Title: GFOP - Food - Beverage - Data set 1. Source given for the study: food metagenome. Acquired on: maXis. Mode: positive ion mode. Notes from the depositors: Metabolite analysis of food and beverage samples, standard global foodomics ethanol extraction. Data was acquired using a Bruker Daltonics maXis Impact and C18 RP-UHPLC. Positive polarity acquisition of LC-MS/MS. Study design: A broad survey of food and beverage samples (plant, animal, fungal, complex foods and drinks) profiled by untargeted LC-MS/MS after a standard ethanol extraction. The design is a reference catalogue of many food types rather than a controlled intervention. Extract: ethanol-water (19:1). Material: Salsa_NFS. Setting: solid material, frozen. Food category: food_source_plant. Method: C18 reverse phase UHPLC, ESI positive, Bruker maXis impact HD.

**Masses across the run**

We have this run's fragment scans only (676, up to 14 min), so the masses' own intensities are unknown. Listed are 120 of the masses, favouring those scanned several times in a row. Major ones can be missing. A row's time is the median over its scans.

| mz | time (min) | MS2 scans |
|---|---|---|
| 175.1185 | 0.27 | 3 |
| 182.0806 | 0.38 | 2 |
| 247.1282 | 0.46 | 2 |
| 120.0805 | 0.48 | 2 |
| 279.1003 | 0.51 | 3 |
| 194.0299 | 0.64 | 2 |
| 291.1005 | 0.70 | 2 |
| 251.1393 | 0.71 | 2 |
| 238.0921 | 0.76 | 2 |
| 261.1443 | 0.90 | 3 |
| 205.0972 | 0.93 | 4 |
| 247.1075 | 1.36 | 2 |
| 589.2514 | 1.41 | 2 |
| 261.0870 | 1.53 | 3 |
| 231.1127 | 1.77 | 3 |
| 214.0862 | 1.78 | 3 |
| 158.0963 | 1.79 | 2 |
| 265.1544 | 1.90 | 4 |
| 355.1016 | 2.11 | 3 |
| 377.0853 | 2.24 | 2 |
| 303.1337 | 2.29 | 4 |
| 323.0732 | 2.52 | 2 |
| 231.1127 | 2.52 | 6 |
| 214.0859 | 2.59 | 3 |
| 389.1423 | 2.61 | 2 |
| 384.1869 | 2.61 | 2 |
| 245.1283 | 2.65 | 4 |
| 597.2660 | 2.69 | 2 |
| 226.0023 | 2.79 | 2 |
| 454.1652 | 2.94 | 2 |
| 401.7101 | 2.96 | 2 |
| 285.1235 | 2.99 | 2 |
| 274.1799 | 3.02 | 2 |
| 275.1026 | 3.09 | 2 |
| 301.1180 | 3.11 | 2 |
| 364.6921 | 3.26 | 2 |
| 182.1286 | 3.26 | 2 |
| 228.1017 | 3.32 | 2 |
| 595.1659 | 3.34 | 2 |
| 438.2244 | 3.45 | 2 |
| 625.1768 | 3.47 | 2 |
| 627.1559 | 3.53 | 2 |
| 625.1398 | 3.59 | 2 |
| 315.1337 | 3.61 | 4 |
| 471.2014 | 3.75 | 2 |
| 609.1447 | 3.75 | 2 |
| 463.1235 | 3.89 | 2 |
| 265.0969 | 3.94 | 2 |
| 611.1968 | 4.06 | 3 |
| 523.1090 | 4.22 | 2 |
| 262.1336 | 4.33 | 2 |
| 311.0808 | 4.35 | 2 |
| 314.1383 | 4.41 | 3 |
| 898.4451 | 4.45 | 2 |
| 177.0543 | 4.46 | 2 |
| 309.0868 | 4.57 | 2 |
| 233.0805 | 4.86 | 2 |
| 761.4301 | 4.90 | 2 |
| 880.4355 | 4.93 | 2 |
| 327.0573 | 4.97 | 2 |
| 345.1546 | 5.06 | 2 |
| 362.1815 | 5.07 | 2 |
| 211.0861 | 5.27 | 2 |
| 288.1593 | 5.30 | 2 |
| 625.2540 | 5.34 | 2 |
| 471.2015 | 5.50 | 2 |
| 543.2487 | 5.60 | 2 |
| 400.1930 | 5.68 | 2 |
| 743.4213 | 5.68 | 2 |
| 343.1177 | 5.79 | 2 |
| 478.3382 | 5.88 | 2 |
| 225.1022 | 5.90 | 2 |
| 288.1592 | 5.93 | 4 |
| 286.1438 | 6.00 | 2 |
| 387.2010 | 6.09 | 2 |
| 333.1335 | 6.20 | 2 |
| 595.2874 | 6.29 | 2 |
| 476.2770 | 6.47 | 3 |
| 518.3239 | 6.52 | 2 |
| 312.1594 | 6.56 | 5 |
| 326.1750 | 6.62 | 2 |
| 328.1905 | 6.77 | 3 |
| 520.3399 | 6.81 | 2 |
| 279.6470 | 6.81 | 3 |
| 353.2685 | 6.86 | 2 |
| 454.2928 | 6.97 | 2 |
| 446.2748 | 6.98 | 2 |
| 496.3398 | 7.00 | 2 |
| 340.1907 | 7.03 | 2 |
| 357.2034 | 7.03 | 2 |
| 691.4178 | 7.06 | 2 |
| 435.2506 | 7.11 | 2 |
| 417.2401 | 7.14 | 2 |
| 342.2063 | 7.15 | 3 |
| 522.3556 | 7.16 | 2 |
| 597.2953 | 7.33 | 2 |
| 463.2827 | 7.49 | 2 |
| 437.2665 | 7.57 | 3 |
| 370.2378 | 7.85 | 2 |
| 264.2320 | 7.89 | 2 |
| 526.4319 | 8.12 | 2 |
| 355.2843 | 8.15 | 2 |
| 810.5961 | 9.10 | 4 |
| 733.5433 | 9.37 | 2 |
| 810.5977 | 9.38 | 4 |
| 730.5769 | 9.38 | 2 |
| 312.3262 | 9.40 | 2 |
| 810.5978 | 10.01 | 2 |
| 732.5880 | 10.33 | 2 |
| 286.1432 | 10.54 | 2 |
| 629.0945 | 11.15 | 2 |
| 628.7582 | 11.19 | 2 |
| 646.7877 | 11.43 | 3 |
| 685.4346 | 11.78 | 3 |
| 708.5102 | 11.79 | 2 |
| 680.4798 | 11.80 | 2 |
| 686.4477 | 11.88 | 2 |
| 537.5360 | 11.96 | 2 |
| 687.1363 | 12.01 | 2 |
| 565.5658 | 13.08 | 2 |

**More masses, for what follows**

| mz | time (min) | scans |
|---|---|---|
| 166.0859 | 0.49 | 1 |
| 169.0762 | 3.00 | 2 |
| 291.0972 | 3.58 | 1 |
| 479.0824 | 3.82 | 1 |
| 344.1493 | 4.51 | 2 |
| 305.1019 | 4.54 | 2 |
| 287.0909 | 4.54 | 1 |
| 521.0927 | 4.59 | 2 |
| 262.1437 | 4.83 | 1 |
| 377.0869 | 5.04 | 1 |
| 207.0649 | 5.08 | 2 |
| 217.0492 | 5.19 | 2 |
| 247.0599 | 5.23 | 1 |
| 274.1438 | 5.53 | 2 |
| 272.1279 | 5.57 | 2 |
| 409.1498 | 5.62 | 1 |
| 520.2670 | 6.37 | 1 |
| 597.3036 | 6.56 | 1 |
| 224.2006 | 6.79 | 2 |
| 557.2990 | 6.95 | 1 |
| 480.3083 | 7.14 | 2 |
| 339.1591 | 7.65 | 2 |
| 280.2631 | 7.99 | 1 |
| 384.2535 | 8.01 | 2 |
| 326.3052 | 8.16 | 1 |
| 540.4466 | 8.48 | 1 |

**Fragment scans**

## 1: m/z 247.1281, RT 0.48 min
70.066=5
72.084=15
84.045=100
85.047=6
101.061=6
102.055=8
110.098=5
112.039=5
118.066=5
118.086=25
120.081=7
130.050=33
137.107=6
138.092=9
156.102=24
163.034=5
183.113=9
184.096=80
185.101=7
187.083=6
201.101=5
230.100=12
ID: Tentatively gamma-glutamylvaline, CC(C)C(NC(=O)CCC(N)C(=O)O)C(=O)O (C10H18N2O5, [M+H]+). Likely class: Carboxylic acids and derivatives.
Chance of each structure for C10H18N2O5 [M+H]+: gamma-glutamylvaline, CC(C)C(NC(=O)CCC(N)C(=O)O)C(=O)O: 0.55; 2-amino-5-[[(1S)-1-carboxybutyl]amino]-5-oxopentanoic acid, CCCC(NC(=O)CCC(N)C(=O)O)C(=O)O: 0.04; H-glu-val-oh, CC(C)C(NC(=O)C(N)CCC(=O)O)C(=O)O: 0.03; other: 0.38
Peak formulas, by exact mass: 184.096 C9H14NO3+ (loss of CH5NO2); 183.113 C9H15N2O2+ (loss of CH2O2 + H2O); 163.034 C4H7N2O5+ (loss of C6H12); 156.102 C8H14NO2+ (loss of C2H5NO3); 138.092 C8H12NO+; 137.107 C8H13N2+; 130.050 C5H8NO3+; 120.081 C8H10N+; 118.086 C5H12NO2+; 118.066 C8H8N+; 112.039 C5H6NO2+; 102.055 C4H8NO2+; 84.045 C4H6NO+; 70.066 C4H8N+

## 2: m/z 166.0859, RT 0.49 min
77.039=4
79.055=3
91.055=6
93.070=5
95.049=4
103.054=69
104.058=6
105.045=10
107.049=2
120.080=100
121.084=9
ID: Phenylalanine, C9H11NO2, [M+H]+, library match (level 2). SMILES NC(Cc1ccccc1)C(=O)O Stereochemistry is not determined.
Peak formulas, by exact mass: 120.080 C8H10N+ phenylalanine immonium; 103.054 C8H7+ (loss of CH5NO2); 95.049 C6H7O+ (loss of C3H5NO); 93.070 C7H9+ (piece *Cc1ccccc1); 91.055 C7H7+ benzyl/tropylium; 79.055 C6H7+ (piece *c1ccccc1)

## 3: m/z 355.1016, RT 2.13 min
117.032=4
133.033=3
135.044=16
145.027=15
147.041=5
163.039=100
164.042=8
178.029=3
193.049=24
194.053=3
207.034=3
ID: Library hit: Chlorogenic Acid; C16H18O9; [M+H]+; O=C(C=Cc1ccc(O)c(O)c1)OC1CC(O)(C(=O)O)CC(O)C1O. Alternative with the same formula: Cryptochlorogenic acid (O=C(C=Cc1ccc(O)c(O)c1)OC1C(O)CC(O)(C(=O)O)CC1O).
Peak formulas, by exact mass: 163.039 C9H7O3+; 135.044 C8H7O2+

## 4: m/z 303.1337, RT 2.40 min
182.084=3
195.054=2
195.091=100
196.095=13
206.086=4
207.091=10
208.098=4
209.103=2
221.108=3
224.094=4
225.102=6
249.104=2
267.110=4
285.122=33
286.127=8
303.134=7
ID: Tentatively Aspergillspin B, OCC(O)C(O)CC(O)c1nccc2c1[nH]c1ccccc12 (C16H18N2O4, [M+H]+).
Chance of each structure for C16H18N2O4 [M+H]+: Aspergillspin B, OCC(O)C(O)CC(O)c1nccc2c1[nH]c1ccccc12: 0.63; other: 0.37
Peak formulas, by exact mass: 303.134 C16H19N2O4+ precursor; 285.122 C16H17N2O3+ (loss of H2O); 225.102 C14H13N2O+ (loss of C2H6O3); 207.091 C14H11N2+; 195.091 C13H11N2+

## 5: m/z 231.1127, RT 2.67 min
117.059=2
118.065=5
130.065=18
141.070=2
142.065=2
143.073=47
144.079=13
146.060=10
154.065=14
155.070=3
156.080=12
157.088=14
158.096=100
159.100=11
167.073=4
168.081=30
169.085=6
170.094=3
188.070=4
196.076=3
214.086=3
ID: Neutral formula C13H14N2O2 ([M+H]+); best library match Tetrahydroharman-3-carboxylic acid, SMILES CC1NC(C(=O)O)Cc2c1[nH]c1ccccc21. Stereochemistry is not determined. Belongs to Alkaloids and derivatives > Harmala alkaloids.
Peak formulas, by exact mass: 214.086 C13H12NO2+ (loss of NH3); 196.076 C13H10NO+ (loss of H2O + NH3); 188.070 C11H10NO2+ (loss of C2H5N); 168.081 C12H10N+ (loss of CH5NO2); 158.096 C11H12N+ (loss of C2H3NO2); 157.088 C11H11N+•; 156.080 C11H10N+ (loss of C2H5NO2); 154.065 C11H8N+ (loss of C2H7NO2); 146.060 C9H8NO+ (loss of C4H7NO); 143.073 C10H9N+•; 142.065 C10H8N+ (loss of C3H7NO2); 130.065 C9H8N+ indolylmethyl (quinolinium); 118.065 C8H8N+

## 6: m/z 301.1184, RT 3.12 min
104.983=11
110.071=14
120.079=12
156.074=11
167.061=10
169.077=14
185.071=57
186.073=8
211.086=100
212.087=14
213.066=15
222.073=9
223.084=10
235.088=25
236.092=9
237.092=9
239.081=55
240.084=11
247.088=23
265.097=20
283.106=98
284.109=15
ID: Tentatively 3,4,5-trihydroxy-1-(9H-pyrido[3,4-b]indol-1-yl)pentan-1-one, O=C(CC(O)C(O)CO)c1nccc2c1[nH]c1ccccc12 (C16H16N2O4, [M+H]+).

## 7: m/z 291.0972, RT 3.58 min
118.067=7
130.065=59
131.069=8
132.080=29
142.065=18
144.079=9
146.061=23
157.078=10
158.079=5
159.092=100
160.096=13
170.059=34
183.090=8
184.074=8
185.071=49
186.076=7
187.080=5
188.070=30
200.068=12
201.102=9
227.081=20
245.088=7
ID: Tentatively Malonyltryptophan, O=C(O)CC(=O)NC(Cc1c[nH]c2ccccc12)C(=O)O (C14H14N2O5, [M+H]+). Likely class: Carboxylic acids and derivatives.
Chance of each structure for C14H14N2O5 [M+H]+: Malonyltryptophan, O=C(O)CC(=O)NC(Cc1c[nH]c2ccccc12)C(=O)O: 0.66; other: 0.34
Peak formulas, by exact mass: 227.081 C13H11N2O2+ (loss of CH2O2 + H2O); 201.102 C12H13N2O+ (loss of C2H2O4); 200.068 C9H12O5+•; 188.070 C11H10NO2+; 185.071 C11H9N2O+; 170.059 C11H8NO+; 159.092 C10H11N2+; 146.061 C9H8NO+; 142.065 C10H8N+; 132.080 C9H10N+; 130.065 C9H8N+

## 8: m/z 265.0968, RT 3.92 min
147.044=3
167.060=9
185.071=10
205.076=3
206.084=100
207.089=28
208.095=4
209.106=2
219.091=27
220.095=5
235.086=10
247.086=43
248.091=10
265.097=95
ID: Likely Perlolyrine, OCc1ccc(-c2nccc3c2[nH]c2ccccc23)o1 (C16H12N2O2, [M+H]+).
Chance of each structure for C16H12N2O2 [M+H]+: Perlolyrine, OCc1ccc(-c2nccc3c2[nH]c2ccccc23)o1: 0.74; other: 0.26
Peak formulas, by exact mass: 265.097 C16H13N2O2+ precursor; 247.086 C16H11N2O+ (loss of H2O); 235.086 C15H11N2O+ (loss of CH2O); 219.091 C15H11N2+ (loss of CH2O2); 206.084 C14H10N2+•; 185.071 C11H9N2O+ (loss of C5H4O); 167.060 C11H7N2+ (piece *c1nccc2c1[nH]c1ccccc12)

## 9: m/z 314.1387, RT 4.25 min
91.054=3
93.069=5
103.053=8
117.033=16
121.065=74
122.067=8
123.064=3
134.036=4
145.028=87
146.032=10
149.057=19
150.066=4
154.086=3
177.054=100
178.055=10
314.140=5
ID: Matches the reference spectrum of feruloyltyramine. Formula C18H19NO4, ion [M+H]+, structure COc1cc(C=CC(=O)NCCc2ccc(O)cc2)ccc1O. Regioisomers cannot be ruled out by MS2.
Peak formulas, by exact mass: 314.140 C18H20NO4+ precursor; 177.054 C10H9O3+ feruloyl acylium; 145.028 C9H5O2+; 121.065 C8H9O+ (piece *CCc1ccc(O)cc1); 117.033 C8H5O+; 103.053 C8H7+; 93.069 C7H9+; 91.054 C7H7+ benzyl/tropylium

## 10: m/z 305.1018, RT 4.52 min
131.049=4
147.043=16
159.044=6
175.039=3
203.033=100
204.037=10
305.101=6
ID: [M+H]+ of Oxypeucedanin (C16H16O6); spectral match. c1cc(=O)oc2cc3occc3c(OCC(O)C(C)(C)O)c12.
Peak formulas, by exact mass: 305.101 C16H17O6+ precursor; 203.033 C11H7O4+ (piece *Oc1c2ccoc2cc2oc(=O)ccc12); 175.039 C10H7O3+; 159.044 C10H7O2+; 147.043 C9H7O2+; 131.049 C9H7O+

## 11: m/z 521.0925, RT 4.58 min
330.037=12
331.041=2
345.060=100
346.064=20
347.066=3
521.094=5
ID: [M+H]+ of C23H20O14; a weak lead is COc1c(-c2ccc(OC3OC(C(=O)O)C(O)C(O)C3O)c(O)c2)oc2cc3c(c(O)c2c1=O)OCO3 or something close to it. Likely class: Flavonoids.
Chance of each structure for C23H20O14 [M+H]+: COc1c(-c2ccc(OC3OC(C(=O)O)C(O)C(O)C3O)c(O)c2)oc2cc3c(c(O)c2c1=O)OCO3: 0.24; other: 0.76
Peak formulas, by exact mass: 521.094 C23H21O14+ precursor; 345.060 C17H13O8+; 330.037 C16H10O8+•

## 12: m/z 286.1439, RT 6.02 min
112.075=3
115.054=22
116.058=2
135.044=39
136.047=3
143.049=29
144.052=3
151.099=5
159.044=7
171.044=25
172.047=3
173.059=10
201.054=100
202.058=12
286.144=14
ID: Neutral formula C17H19NO3 ([M+H]+); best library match Piperine, SMILES O=C(C=CC=Cc1ccc2c(c1)OCO2)N1CCCCC1.
Peak formulas, by exact mass: 286.144 C17H20NO3+ precursor; 201.054 C12H9O3+ (piece *C(=O)C=CC=Cc1ccc2c(c1)OCO2); 173.059 C11H9O2+ (piece *C=CC=Cc1ccc2c(c1)OCO2); 171.044 C11H7O2+; 159.044 C10H7O2+; 143.049 C10H7O+; 135.044 C8H7O2+; 115.054 C9H7+; 112.075 C6H10NO+ (piece *C(=O)N1CCCCC1)

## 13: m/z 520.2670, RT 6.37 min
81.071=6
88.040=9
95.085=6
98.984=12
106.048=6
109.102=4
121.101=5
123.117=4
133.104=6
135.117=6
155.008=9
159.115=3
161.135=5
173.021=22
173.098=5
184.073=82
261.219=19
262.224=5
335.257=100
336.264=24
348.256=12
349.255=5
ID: Probably LPS 18:3, C24H42NO9P, as [M+H]+.
Peak formulas, by exact mass: 335.257 C21H35O3+; 184.073 C5H15NO4P+; 173.021 C3H10O6P+; 135.117 C10H15+; 123.117 C9H15+; 121.101 C9H13+; 98.984 H4O4P+; 95.085 C7H11+; 88.040 C3H6NO2+; 81.071 C6H9+

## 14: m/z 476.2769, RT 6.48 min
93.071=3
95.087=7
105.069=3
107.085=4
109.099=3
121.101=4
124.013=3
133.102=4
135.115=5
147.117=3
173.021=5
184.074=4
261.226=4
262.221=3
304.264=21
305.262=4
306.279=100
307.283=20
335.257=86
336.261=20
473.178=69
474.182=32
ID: lysophosphatidylethanolamine; LPE 18:3; C23H42NO7P; [M+H]+.
Peak formulas, by exact mass: 335.257 C21H35O3+; 306.279 C20H36NO+; 304.264 C20H34NO+; 173.021 C3H10O6P+; 107.085 C8H11+

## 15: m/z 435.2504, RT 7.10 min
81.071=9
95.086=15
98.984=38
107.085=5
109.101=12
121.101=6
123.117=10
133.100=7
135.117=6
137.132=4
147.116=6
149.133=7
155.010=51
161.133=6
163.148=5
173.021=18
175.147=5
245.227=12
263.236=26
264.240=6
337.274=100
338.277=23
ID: Tentatively the lipid LPA 18:2 (C21H39O7P, [M+H]+).
Peak formulas, by exact mass: 337.274 C21H37O3+ (loss of H3PO4); 263.236 C18H31O+; 245.227 C18H29+; 175.147 C13H19+; 173.021 C3H10O6P+; 163.148 C12H19+; 161.133 C12H17+; 155.010 C3H8O5P+; 149.133 C11H17+; 147.116 C11H15+; 137.132 C10H17+; 135.117 C10H15+; 133.100 C10H13+; 123.117 C9H15+; 121.101 C9H13+; 109.101 C8H13+; 107.085 C8H11+; 98.984 H4O4P+; 95.086 C7H11+; 81.071 C6H9+

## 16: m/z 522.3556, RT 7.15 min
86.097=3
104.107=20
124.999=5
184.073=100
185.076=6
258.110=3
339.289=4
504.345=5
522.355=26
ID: Lipid: LPC 18:1 (C26H52NO7P, [M+H]+). The chain is known only by its carbons and double bonds.
Peak formulas, by exact mass: 522.355 C26H53NO7P+ precursor; 504.345 C26H51NO6P+ (loss of H2O); 184.073 C5H15NO4P+; 124.999 C2H6O4P+; 104.107 C5H14NO+

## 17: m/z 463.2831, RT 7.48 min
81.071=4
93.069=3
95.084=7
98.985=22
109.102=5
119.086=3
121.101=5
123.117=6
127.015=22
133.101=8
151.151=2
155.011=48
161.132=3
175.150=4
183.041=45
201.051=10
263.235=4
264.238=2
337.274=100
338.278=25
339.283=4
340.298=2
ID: [M+H]+ of C23H43O7P; a weak lead is CCCCCC=CCC=CCCCCCCCC(=O)OCC(O)COP(=O)(O)OCC or something close to it. Likely class: Glycerophospholipids.
Chance of each structure for C23H43O7P [M+H]+: CCCCCC=CCC=CCCCCCCCC(=O)OCC(O)COP(=O)(O)OCC: 0.41; CCCCCC=CCC=CCCCCCCCC(=O)OC(CO)COP(=O)(O)OCC (in silico): 0.05; other: 0.54
Peak formulas, by exact mass: 337.274 C21H37O3+; 201.051 C5H14O6P+; 183.041 C5H12O5P+; 155.011 C3H8O5P+; 133.101 C10H13+; 127.015 C2H8O4P+; 123.117 C9H15+; 121.101 C9H13+; 109.102 C8H13+

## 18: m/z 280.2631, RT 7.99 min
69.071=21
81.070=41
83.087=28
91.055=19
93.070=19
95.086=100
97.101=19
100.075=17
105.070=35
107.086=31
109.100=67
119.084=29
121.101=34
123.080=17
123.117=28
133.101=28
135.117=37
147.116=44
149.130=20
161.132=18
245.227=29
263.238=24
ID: Tentatively the lipid FA 18:2 amide (C18H33NO, [M+H]+).
Peak formulas, by exact mass: 245.227 C18H29+ (loss of H2O + NH3); 147.116 C11H15+; 135.117 C10H15+; 133.101 C10H13+; 123.117 C9H15+; 123.080 C8H11O+; 121.101 C9H13+; 107.086 C8H11+; 105.070 C8H9+; 100.075 C5H10NO+; 97.101 C7H13+; 95.086 C7H11+; 93.070 C7H9+; 91.055 C7H7+; 81.070 C6H9+

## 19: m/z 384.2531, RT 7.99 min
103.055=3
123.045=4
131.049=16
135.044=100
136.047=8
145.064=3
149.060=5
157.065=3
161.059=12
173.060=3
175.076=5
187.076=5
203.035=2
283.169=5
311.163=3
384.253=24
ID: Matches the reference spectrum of guineensine. Formula C24H33NO3, ion [M+H]+, structure CC(C)CNC(=O)C=CC=CCCCCCCC=Cc1ccc2c(c1)OCO2. Chain, branch and double-bond positions are not determined. Compound class: Organoheterocyclic compounds > Benzodioxoles.
Peak formulas, by exact mass: 384.253 C24H34NO3+ precursor; 283.169 C19H23O2+; 175.076 C11H11O2+; 173.060 C11H9O2+; 161.059 C10H9O2+; 157.065 C11H9O+; 149.060 C9H9O2+; 145.064 C10H9O+; 135.044 C8H7O2+; 131.049 C9H7O+; 123.045 C7H7O2+; 103.055 C8H7+

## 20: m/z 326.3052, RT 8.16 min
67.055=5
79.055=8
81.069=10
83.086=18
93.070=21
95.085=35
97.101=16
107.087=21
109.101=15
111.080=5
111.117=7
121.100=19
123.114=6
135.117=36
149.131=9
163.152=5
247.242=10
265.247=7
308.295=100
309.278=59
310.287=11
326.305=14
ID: Tentatively the lipid NAE 18:1 (C20H39NO2, [M+H]+).
Peak formulas, by exact mass: 326.305 C20H40NO2+ precursor; 309.278 C20H37O2+ (loss of NH3); 308.295 C20H38NO+ (loss of H2O); 247.242 C18H31+; 135.117 C10H15+; 111.117 C8H15+; 111.080 C7H11O+; 109.101 C8H13+; 97.101 C7H13+; 95.085 C7H11+; 93.070 C7H9+; 83.086 C6H11+; 81.069 C6H9+; 79.055 C6H7+

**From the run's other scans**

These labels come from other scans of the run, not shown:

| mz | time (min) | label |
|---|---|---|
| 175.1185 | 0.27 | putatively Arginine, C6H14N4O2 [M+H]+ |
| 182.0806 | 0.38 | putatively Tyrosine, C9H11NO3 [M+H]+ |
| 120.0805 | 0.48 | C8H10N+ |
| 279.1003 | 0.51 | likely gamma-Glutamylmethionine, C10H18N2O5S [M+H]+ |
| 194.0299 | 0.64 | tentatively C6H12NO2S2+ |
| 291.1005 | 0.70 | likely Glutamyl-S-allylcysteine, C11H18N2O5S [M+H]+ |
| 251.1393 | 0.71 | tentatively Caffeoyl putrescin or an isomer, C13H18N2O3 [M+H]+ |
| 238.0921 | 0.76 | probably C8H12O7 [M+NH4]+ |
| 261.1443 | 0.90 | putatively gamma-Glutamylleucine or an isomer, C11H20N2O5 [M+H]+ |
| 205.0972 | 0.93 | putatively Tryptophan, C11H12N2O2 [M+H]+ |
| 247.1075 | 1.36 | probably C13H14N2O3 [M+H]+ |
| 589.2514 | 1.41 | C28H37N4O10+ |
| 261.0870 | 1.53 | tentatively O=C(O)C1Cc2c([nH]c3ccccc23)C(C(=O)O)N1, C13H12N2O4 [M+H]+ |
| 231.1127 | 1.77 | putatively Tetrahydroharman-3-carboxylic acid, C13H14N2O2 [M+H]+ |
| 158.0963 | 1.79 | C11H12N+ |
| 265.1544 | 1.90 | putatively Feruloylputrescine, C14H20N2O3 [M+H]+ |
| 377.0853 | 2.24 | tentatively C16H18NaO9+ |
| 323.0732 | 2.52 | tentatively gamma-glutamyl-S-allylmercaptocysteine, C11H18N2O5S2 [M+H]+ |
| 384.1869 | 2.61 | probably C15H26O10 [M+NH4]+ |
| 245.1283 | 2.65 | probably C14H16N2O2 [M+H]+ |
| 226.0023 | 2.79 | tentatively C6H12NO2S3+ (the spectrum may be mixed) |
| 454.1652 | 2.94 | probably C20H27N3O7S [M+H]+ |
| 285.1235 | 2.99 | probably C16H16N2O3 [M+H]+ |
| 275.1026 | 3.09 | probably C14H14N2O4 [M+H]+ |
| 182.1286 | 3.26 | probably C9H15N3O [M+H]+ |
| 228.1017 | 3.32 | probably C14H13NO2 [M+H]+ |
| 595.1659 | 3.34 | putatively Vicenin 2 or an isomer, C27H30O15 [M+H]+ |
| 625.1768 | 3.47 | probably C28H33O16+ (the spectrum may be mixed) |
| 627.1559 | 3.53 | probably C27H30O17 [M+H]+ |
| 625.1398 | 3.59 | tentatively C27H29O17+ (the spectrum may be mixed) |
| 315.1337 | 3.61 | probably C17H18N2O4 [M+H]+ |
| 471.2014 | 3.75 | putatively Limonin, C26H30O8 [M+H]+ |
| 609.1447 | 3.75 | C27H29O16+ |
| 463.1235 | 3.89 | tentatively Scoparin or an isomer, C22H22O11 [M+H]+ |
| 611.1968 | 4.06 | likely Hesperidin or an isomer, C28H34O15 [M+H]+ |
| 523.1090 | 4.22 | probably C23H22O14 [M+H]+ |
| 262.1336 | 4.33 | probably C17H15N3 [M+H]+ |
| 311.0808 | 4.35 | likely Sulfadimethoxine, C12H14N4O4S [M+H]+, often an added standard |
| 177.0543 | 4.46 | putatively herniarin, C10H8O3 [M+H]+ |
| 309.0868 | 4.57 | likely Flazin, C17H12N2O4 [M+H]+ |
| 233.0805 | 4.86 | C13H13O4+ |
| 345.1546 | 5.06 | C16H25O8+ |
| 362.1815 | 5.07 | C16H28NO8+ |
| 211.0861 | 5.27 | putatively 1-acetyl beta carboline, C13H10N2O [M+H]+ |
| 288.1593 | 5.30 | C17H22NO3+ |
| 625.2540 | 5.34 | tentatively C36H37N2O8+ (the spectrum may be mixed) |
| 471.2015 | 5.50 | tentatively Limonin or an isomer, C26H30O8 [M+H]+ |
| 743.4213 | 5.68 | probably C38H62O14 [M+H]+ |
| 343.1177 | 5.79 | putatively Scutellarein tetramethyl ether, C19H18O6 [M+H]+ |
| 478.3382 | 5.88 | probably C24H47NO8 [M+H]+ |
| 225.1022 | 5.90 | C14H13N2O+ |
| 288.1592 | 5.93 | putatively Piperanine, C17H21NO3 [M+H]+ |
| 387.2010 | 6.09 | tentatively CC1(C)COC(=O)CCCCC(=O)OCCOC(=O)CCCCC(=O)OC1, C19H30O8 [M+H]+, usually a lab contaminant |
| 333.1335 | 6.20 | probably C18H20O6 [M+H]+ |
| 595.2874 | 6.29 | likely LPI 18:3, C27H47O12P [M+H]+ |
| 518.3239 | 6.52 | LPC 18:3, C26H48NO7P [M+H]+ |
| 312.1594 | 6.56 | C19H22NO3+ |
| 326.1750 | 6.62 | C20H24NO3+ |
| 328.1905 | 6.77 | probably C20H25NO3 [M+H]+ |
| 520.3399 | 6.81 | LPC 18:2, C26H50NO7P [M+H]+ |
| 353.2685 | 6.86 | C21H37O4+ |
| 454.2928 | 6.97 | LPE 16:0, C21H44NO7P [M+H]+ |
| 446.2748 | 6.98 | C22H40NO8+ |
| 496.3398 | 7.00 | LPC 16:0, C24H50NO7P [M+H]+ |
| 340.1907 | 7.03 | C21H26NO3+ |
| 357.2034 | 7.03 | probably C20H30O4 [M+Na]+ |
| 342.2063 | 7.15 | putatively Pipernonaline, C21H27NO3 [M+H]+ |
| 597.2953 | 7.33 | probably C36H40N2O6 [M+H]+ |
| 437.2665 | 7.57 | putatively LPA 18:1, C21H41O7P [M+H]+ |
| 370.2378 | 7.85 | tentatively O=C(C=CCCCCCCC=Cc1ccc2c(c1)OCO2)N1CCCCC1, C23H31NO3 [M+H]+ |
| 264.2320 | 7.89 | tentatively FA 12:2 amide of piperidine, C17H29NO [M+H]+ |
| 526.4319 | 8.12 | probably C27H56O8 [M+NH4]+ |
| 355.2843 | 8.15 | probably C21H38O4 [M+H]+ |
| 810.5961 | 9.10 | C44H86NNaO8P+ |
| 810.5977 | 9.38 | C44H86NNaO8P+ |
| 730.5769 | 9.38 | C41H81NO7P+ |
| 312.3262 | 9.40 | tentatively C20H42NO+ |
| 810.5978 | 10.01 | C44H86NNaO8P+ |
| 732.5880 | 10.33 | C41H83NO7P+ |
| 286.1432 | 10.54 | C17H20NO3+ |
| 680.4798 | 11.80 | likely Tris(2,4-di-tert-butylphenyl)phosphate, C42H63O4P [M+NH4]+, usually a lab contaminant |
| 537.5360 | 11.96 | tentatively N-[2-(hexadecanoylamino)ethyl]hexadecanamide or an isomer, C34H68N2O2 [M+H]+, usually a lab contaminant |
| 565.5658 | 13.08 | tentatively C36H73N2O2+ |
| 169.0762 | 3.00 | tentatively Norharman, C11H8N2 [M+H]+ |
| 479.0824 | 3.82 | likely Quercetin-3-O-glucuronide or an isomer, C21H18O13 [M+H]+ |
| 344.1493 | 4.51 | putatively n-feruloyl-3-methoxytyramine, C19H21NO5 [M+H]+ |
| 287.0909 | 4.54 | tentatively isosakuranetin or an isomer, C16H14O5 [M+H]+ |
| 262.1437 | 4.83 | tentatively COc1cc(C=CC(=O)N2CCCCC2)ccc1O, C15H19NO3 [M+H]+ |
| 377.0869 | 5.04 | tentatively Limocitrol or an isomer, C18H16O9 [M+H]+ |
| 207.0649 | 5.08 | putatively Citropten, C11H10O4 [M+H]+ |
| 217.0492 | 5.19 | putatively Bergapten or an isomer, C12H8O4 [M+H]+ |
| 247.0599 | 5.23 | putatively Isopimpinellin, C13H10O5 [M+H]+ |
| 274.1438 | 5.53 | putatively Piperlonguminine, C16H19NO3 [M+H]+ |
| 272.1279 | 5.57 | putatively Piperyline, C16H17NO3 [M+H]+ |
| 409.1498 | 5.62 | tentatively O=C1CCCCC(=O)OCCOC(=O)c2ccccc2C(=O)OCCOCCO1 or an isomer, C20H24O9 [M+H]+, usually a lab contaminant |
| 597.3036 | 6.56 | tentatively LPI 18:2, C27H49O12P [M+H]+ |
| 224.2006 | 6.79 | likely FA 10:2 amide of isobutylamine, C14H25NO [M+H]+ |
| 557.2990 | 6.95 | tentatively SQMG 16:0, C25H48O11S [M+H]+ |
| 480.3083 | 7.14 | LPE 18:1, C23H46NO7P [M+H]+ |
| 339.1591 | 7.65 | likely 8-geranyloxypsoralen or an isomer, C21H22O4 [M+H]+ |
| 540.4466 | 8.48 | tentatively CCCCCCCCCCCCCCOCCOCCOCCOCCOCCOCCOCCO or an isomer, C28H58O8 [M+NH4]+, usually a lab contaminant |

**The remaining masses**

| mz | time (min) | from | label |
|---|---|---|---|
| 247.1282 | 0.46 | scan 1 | tentatively gamma-glutamylvaline, C10H18N2O5 [M+H]+ |
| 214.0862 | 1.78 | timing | probably [M+H-NH3]+ of the molecule that gives 231.1127 (putatively Tetrahydroharman-3-carboxylic acid) |
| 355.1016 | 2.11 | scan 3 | putatively Chlorogenic Acid or an isomer, C16H18O9 [M+H]+ |
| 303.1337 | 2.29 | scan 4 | tentatively Aspergillspin B, C16H18N2O4 [M+H]+ |
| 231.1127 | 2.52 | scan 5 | putatively Tetrahydroharman-3-carboxylic acid, C13H14N2O2 [M+H]+ |
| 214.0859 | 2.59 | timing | probably [M+H-NH3]+ of the molecule that gives 231.1127 (putatively Tetrahydroharman-3-carboxylic acid) |
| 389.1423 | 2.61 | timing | probably [M+Na]+ of the molecule that gives 384.1869 (C15H26O10) |
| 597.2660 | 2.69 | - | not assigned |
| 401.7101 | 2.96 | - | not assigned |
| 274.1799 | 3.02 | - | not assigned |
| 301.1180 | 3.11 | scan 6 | tentatively 3,4,5-trihydroxy-1-(9H-pyrido[3,4-b]indol-1-yl)pentan-1-one, C16H16N2O4 [M+H]+ |
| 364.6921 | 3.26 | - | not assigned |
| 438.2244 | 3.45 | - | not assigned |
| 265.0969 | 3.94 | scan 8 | likely Perlolyrine, C16H12N2O2 [M+H]+ |
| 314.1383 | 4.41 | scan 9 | putatively feruloyltyramine, C18H19NO4 [M+H]+ |
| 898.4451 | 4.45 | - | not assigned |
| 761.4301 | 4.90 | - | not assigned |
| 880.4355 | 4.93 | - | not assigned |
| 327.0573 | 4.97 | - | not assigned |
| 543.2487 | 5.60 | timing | probably [2M+H]+ of the molecule that gives 272.1279 (putatively Piperyline) |
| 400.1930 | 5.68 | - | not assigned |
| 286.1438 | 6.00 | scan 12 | putatively Piperine, C17H19NO3 [M+H]+ |
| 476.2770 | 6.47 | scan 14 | LPE 18:3, C23H42NO7P [M+H]+ |
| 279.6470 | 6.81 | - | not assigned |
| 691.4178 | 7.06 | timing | probably [2M+Na]+ of the molecule that gives 357.2034 (C20H30O4) |
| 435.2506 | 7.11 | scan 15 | tentatively LPA 18:2, C21H39O7P [M+H]+ |
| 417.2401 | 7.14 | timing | probably [M+H-H2O]+ of the molecule that gives 435.2506 (tentatively LPA 18:2) |
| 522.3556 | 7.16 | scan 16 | LPC 18:1, C26H52NO7P [M+H]+ |
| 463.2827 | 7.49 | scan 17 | tentatively CCCCCC=CCC=CCCCCCCCC(=O)OCC(O)COP(=O)(O)OCC or an isomer, C23H43O7P [M+H]+ |
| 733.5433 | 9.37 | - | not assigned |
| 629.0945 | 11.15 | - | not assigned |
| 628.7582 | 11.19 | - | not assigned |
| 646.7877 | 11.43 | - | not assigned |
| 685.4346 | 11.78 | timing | probably [M+Na]+ of the molecule that gives 680.4798 (likely Tris(2,4-di-tert-butylphenyl)phosphate), usually a lab contaminant |
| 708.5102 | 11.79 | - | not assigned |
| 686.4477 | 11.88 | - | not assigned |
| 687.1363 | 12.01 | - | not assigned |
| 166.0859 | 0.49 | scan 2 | putatively Phenylalanine, C9H11NO2 [M+H]+ |
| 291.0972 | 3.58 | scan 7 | tentatively Malonyltryptophan, C14H14N2O5 [M+H]+ |
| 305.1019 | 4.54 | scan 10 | putatively Oxypeucedanin, C16H16O6 [M+H]+ |
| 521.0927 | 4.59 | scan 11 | tentatively COc1c(-c2ccc(OC3OC(C(=O)O)C(O)C(O)C3O)c(O)c2)oc2cc3c(c(O)c2c1=O)OCO3 or an isomer, C23H20O14 [M+H]+ |
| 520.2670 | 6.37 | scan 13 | likely LPS 18:3, C24H42NO9P [M+H]+ |
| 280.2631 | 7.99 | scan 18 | tentatively FA 18:2 amide, C18H33NO [M+H]+ |
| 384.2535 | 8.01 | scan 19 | putatively guineensine or an isomer, C24H33NO3 [M+H]+ |
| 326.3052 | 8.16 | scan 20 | tentatively NAE 18:1, C20H39NO2 [M+H]+ |

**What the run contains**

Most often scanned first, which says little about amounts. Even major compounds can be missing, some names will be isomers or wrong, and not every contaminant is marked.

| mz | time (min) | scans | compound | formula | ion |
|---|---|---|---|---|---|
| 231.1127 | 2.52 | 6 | putatively Tetrahydroharman-3-carboxylic acid | C13H14N2O2 | [M+H]+ |
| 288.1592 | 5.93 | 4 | putatively Piperanine | C17H21NO3 | [M+H]+ |
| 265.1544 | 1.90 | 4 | putatively Feruloylputrescine | C14H20N2O3 | [M+H]+ |
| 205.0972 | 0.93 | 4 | putatively Tryptophan | C11H12N2O2 | [M+H]+ |
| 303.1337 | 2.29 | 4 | tentatively Aspergillspin B | C16H18N2O4 | [M+H]+ |
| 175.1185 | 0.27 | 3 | putatively Arginine | C6H14N4O2 | [M+H]+ |
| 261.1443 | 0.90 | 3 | putatively gamma-Glutamylleucine or an isomer | C11H20N2O5 | [M+H]+ |
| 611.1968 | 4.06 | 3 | likely Hesperidin or an isomer | C28H34O15 | [M+H]+ |
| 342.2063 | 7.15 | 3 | putatively Pipernonaline | C21H27NO3 | [M+H]+ |
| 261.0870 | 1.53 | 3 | tentatively O=C(O)C1Cc2c([nH]c3ccccc23)C(C(=O)O)N1 | C13H12N2O4 | [M+H]+ |
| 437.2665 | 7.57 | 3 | putatively LPA 18:1 | C21H41O7P | [M+H]+ |
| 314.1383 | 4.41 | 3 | putatively feruloyltyramine | C18H19NO4 | [M+H]+ |
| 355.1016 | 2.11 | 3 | putatively Chlorogenic Acid or an isomer | C16H18O9 | [M+H]+ |
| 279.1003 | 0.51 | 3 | likely gamma-Glutamylmethionine | C10H18N2O5S | [M+H]+ |
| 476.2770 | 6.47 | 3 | LPE 18:3 | C23H42NO7P | [M+H]+ |
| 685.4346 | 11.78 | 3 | likely Tris(2,4-di-tert-butylphenyl)phosphate, usually a lab contaminant | C42H63O4P | probably [M+Na]+ |
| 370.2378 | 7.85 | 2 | tentatively O=C(C=CCCCCCCC=Cc1ccc2c(c1)OCO2)N1CCCCC1 | C23H31NO3 | [M+H]+ |
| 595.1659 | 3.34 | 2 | putatively Vicenin 2 or an isomer | C27H30O15 | [M+H]+ |
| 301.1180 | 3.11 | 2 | tentatively 3,4,5-trihydroxy-1-(9H-pyrido[3,4-b]indol-1-yl)pentan-1-one | C16H16N2O4 | [M+H]+ |
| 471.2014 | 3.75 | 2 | putatively Limonin | C26H30O8 | [M+H]+ |
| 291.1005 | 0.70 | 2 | likely Glutamyl-S-allylcysteine | C11H18N2O5S | [M+H]+ |
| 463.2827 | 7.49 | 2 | tentatively CCCCCC=CCC=CCCCCCCCC(=O)OCC(O)COP(=O)(O)OCC or an isomer | C23H43O7P | [M+H]+ |
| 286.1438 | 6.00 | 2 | putatively Piperine | C17H19NO3 | [M+H]+ |
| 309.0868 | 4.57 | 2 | likely Flazin | C17H12N2O4 | [M+H]+ |
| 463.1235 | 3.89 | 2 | tentatively Scoparin or an isomer | C22H22O11 | [M+H]+ |
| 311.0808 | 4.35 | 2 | likely Sulfadimethoxine, often an added standard | C12H14N4O4S | [M+H]+ |
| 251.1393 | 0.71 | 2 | tentatively Caffeoyl putrescin or an isomer | C13H18N2O3 | [M+H]+ |
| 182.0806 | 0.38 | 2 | putatively Tyrosine | C9H11NO3 | [M+H]+ |
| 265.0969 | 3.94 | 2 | likely Perlolyrine | C16H12N2O2 | [M+H]+ |
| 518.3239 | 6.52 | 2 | LPC 18:3 | C26H48NO7P | [M+H]+ |
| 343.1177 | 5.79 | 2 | putatively Scutellarein tetramethyl ether | C19H18O6 | [M+H]+ |
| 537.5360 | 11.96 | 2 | tentatively N-[2-(hexadecanoylamino)ethyl]hexadecanamide or an isomer, usually a lab contaminant | C34H68N2O2 | [M+H]+ |
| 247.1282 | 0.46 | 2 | tentatively gamma-glutamylvaline | C10H18N2O5 | [M+H]+ |
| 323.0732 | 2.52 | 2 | tentatively gamma-glutamyl-S-allylmercaptocysteine | C11H18N2O5S2 | [M+H]+ |
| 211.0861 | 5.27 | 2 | putatively 1-acetyl beta carboline | C13H10N2O | [M+H]+ |
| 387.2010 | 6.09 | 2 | tentatively CC1(C)COC(=O)CCCCC(=O)OCCOC(=O)CCCCC(=O)OC1, usually a lab contaminant | C19H30O8 | [M+H]+ |
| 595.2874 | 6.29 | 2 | likely LPI 18:3 | C27H47O12P | [M+H]+ |
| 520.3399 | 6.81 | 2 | LPC 18:2 | C26H50NO7P | [M+H]+ |
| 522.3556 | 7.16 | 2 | LPC 18:1 | C26H52NO7P | [M+H]+ |
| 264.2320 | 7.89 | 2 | tentatively FA 12:2 amide of piperidine | C17H29NO | [M+H]+ |
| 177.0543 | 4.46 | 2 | putatively herniarin | C10H8O3 | [M+H]+ |
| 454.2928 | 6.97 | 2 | LPE 16:0 | C21H44NO7P | [M+H]+ |
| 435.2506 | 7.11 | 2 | tentatively LPA 18:2 | C21H39O7P | [M+H]+ |
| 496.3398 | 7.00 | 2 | LPC 16:0 | C24H50NO7P | [M+H]+ |
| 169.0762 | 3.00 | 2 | tentatively Norharman | C11H8N2 | [M+H]+ |
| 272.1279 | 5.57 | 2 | putatively Piperyline | C16H17NO3 | [M+H]+ |
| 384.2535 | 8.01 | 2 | putatively guineensine or an isomer | C24H33NO3 | [M+H]+ |
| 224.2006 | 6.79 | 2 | likely FA 10:2 amide of isobutylamine | C14H25NO | [M+H]+ |
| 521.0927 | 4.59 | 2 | tentatively COc1c(-c2ccc(OC3OC(C(=O)O)C(O)C(O)C3O)c(O)c2)oc2cc3c(c(O)c2c1=O)OCO3 or an isomer | C23H20O14 | [M+H]+ |
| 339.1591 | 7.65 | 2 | likely 8-geranyloxypsoralen or an isomer | C21H22O4 | [M+H]+ |
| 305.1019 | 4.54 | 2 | putatively Oxypeucedanin | C16H16O6 | [M+H]+ |
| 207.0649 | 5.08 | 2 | putatively Citropten | C11H10O4 | [M+H]+ |
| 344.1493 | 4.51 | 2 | putatively n-feruloyl-3-methoxytyramine | C19H21NO5 | [M+H]+ |
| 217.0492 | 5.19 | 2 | putatively Bergapten or an isomer | C12H8O4 | [M+H]+ |
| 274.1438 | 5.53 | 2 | putatively Piperlonguminine | C16H19NO3 | [M+H]+ |
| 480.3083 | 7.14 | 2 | LPE 18:1 | C23H46NO7P | [M+H]+ |
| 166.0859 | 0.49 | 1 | putatively Phenylalanine | C9H11NO2 | [M+H]+ |
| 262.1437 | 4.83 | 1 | tentatively COc1cc(C=CC(=O)N2CCCCC2)ccc1O | C15H19NO3 | [M+H]+ |
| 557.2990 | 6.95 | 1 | tentatively SQMG 16:0 | C25H48O11S | [M+H]+ |
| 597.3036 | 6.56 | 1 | tentatively LPI 18:2 | C27H49O12P | [M+H]+ |
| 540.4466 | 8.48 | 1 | tentatively CCCCCCCCCCCCCCOCCOCCOCCOCCOCCOCCOCCO or an isomer, usually a lab contaminant | C28H58O8 | [M+NH4]+ |
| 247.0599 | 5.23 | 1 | putatively Isopimpinellin | C13H10O5 | [M+H]+ |
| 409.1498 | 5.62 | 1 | tentatively O=C1CCCCC(=O)OCCOC(=O)c2ccccc2C(=O)OCCOCCO1 or an isomer, usually a lab contaminant | C20H24O9 | [M+H]+ |
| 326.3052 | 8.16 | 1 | tentatively NAE 18:1 | C20H39NO2 | [M+H]+ |
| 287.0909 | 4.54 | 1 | tentatively isosakuranetin or an isomer | C16H14O5 | [M+H]+ |
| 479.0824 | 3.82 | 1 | likely Quercetin-3-O-glucuronide or an isomer | C21H18O13 | [M+H]+ |
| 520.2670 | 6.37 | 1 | likely LPS 18:3 | C24H42NO9P | [M+H]+ |
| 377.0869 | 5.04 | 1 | tentatively Limocitrol or an isomer | C18H16O9 | [M+H]+ |
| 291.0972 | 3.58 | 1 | tentatively Malonyltryptophan | C14H14N2O5 | [M+H]+ |
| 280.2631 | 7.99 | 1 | tentatively FA 18:2 amide | C18H33NO | [M+H]+ |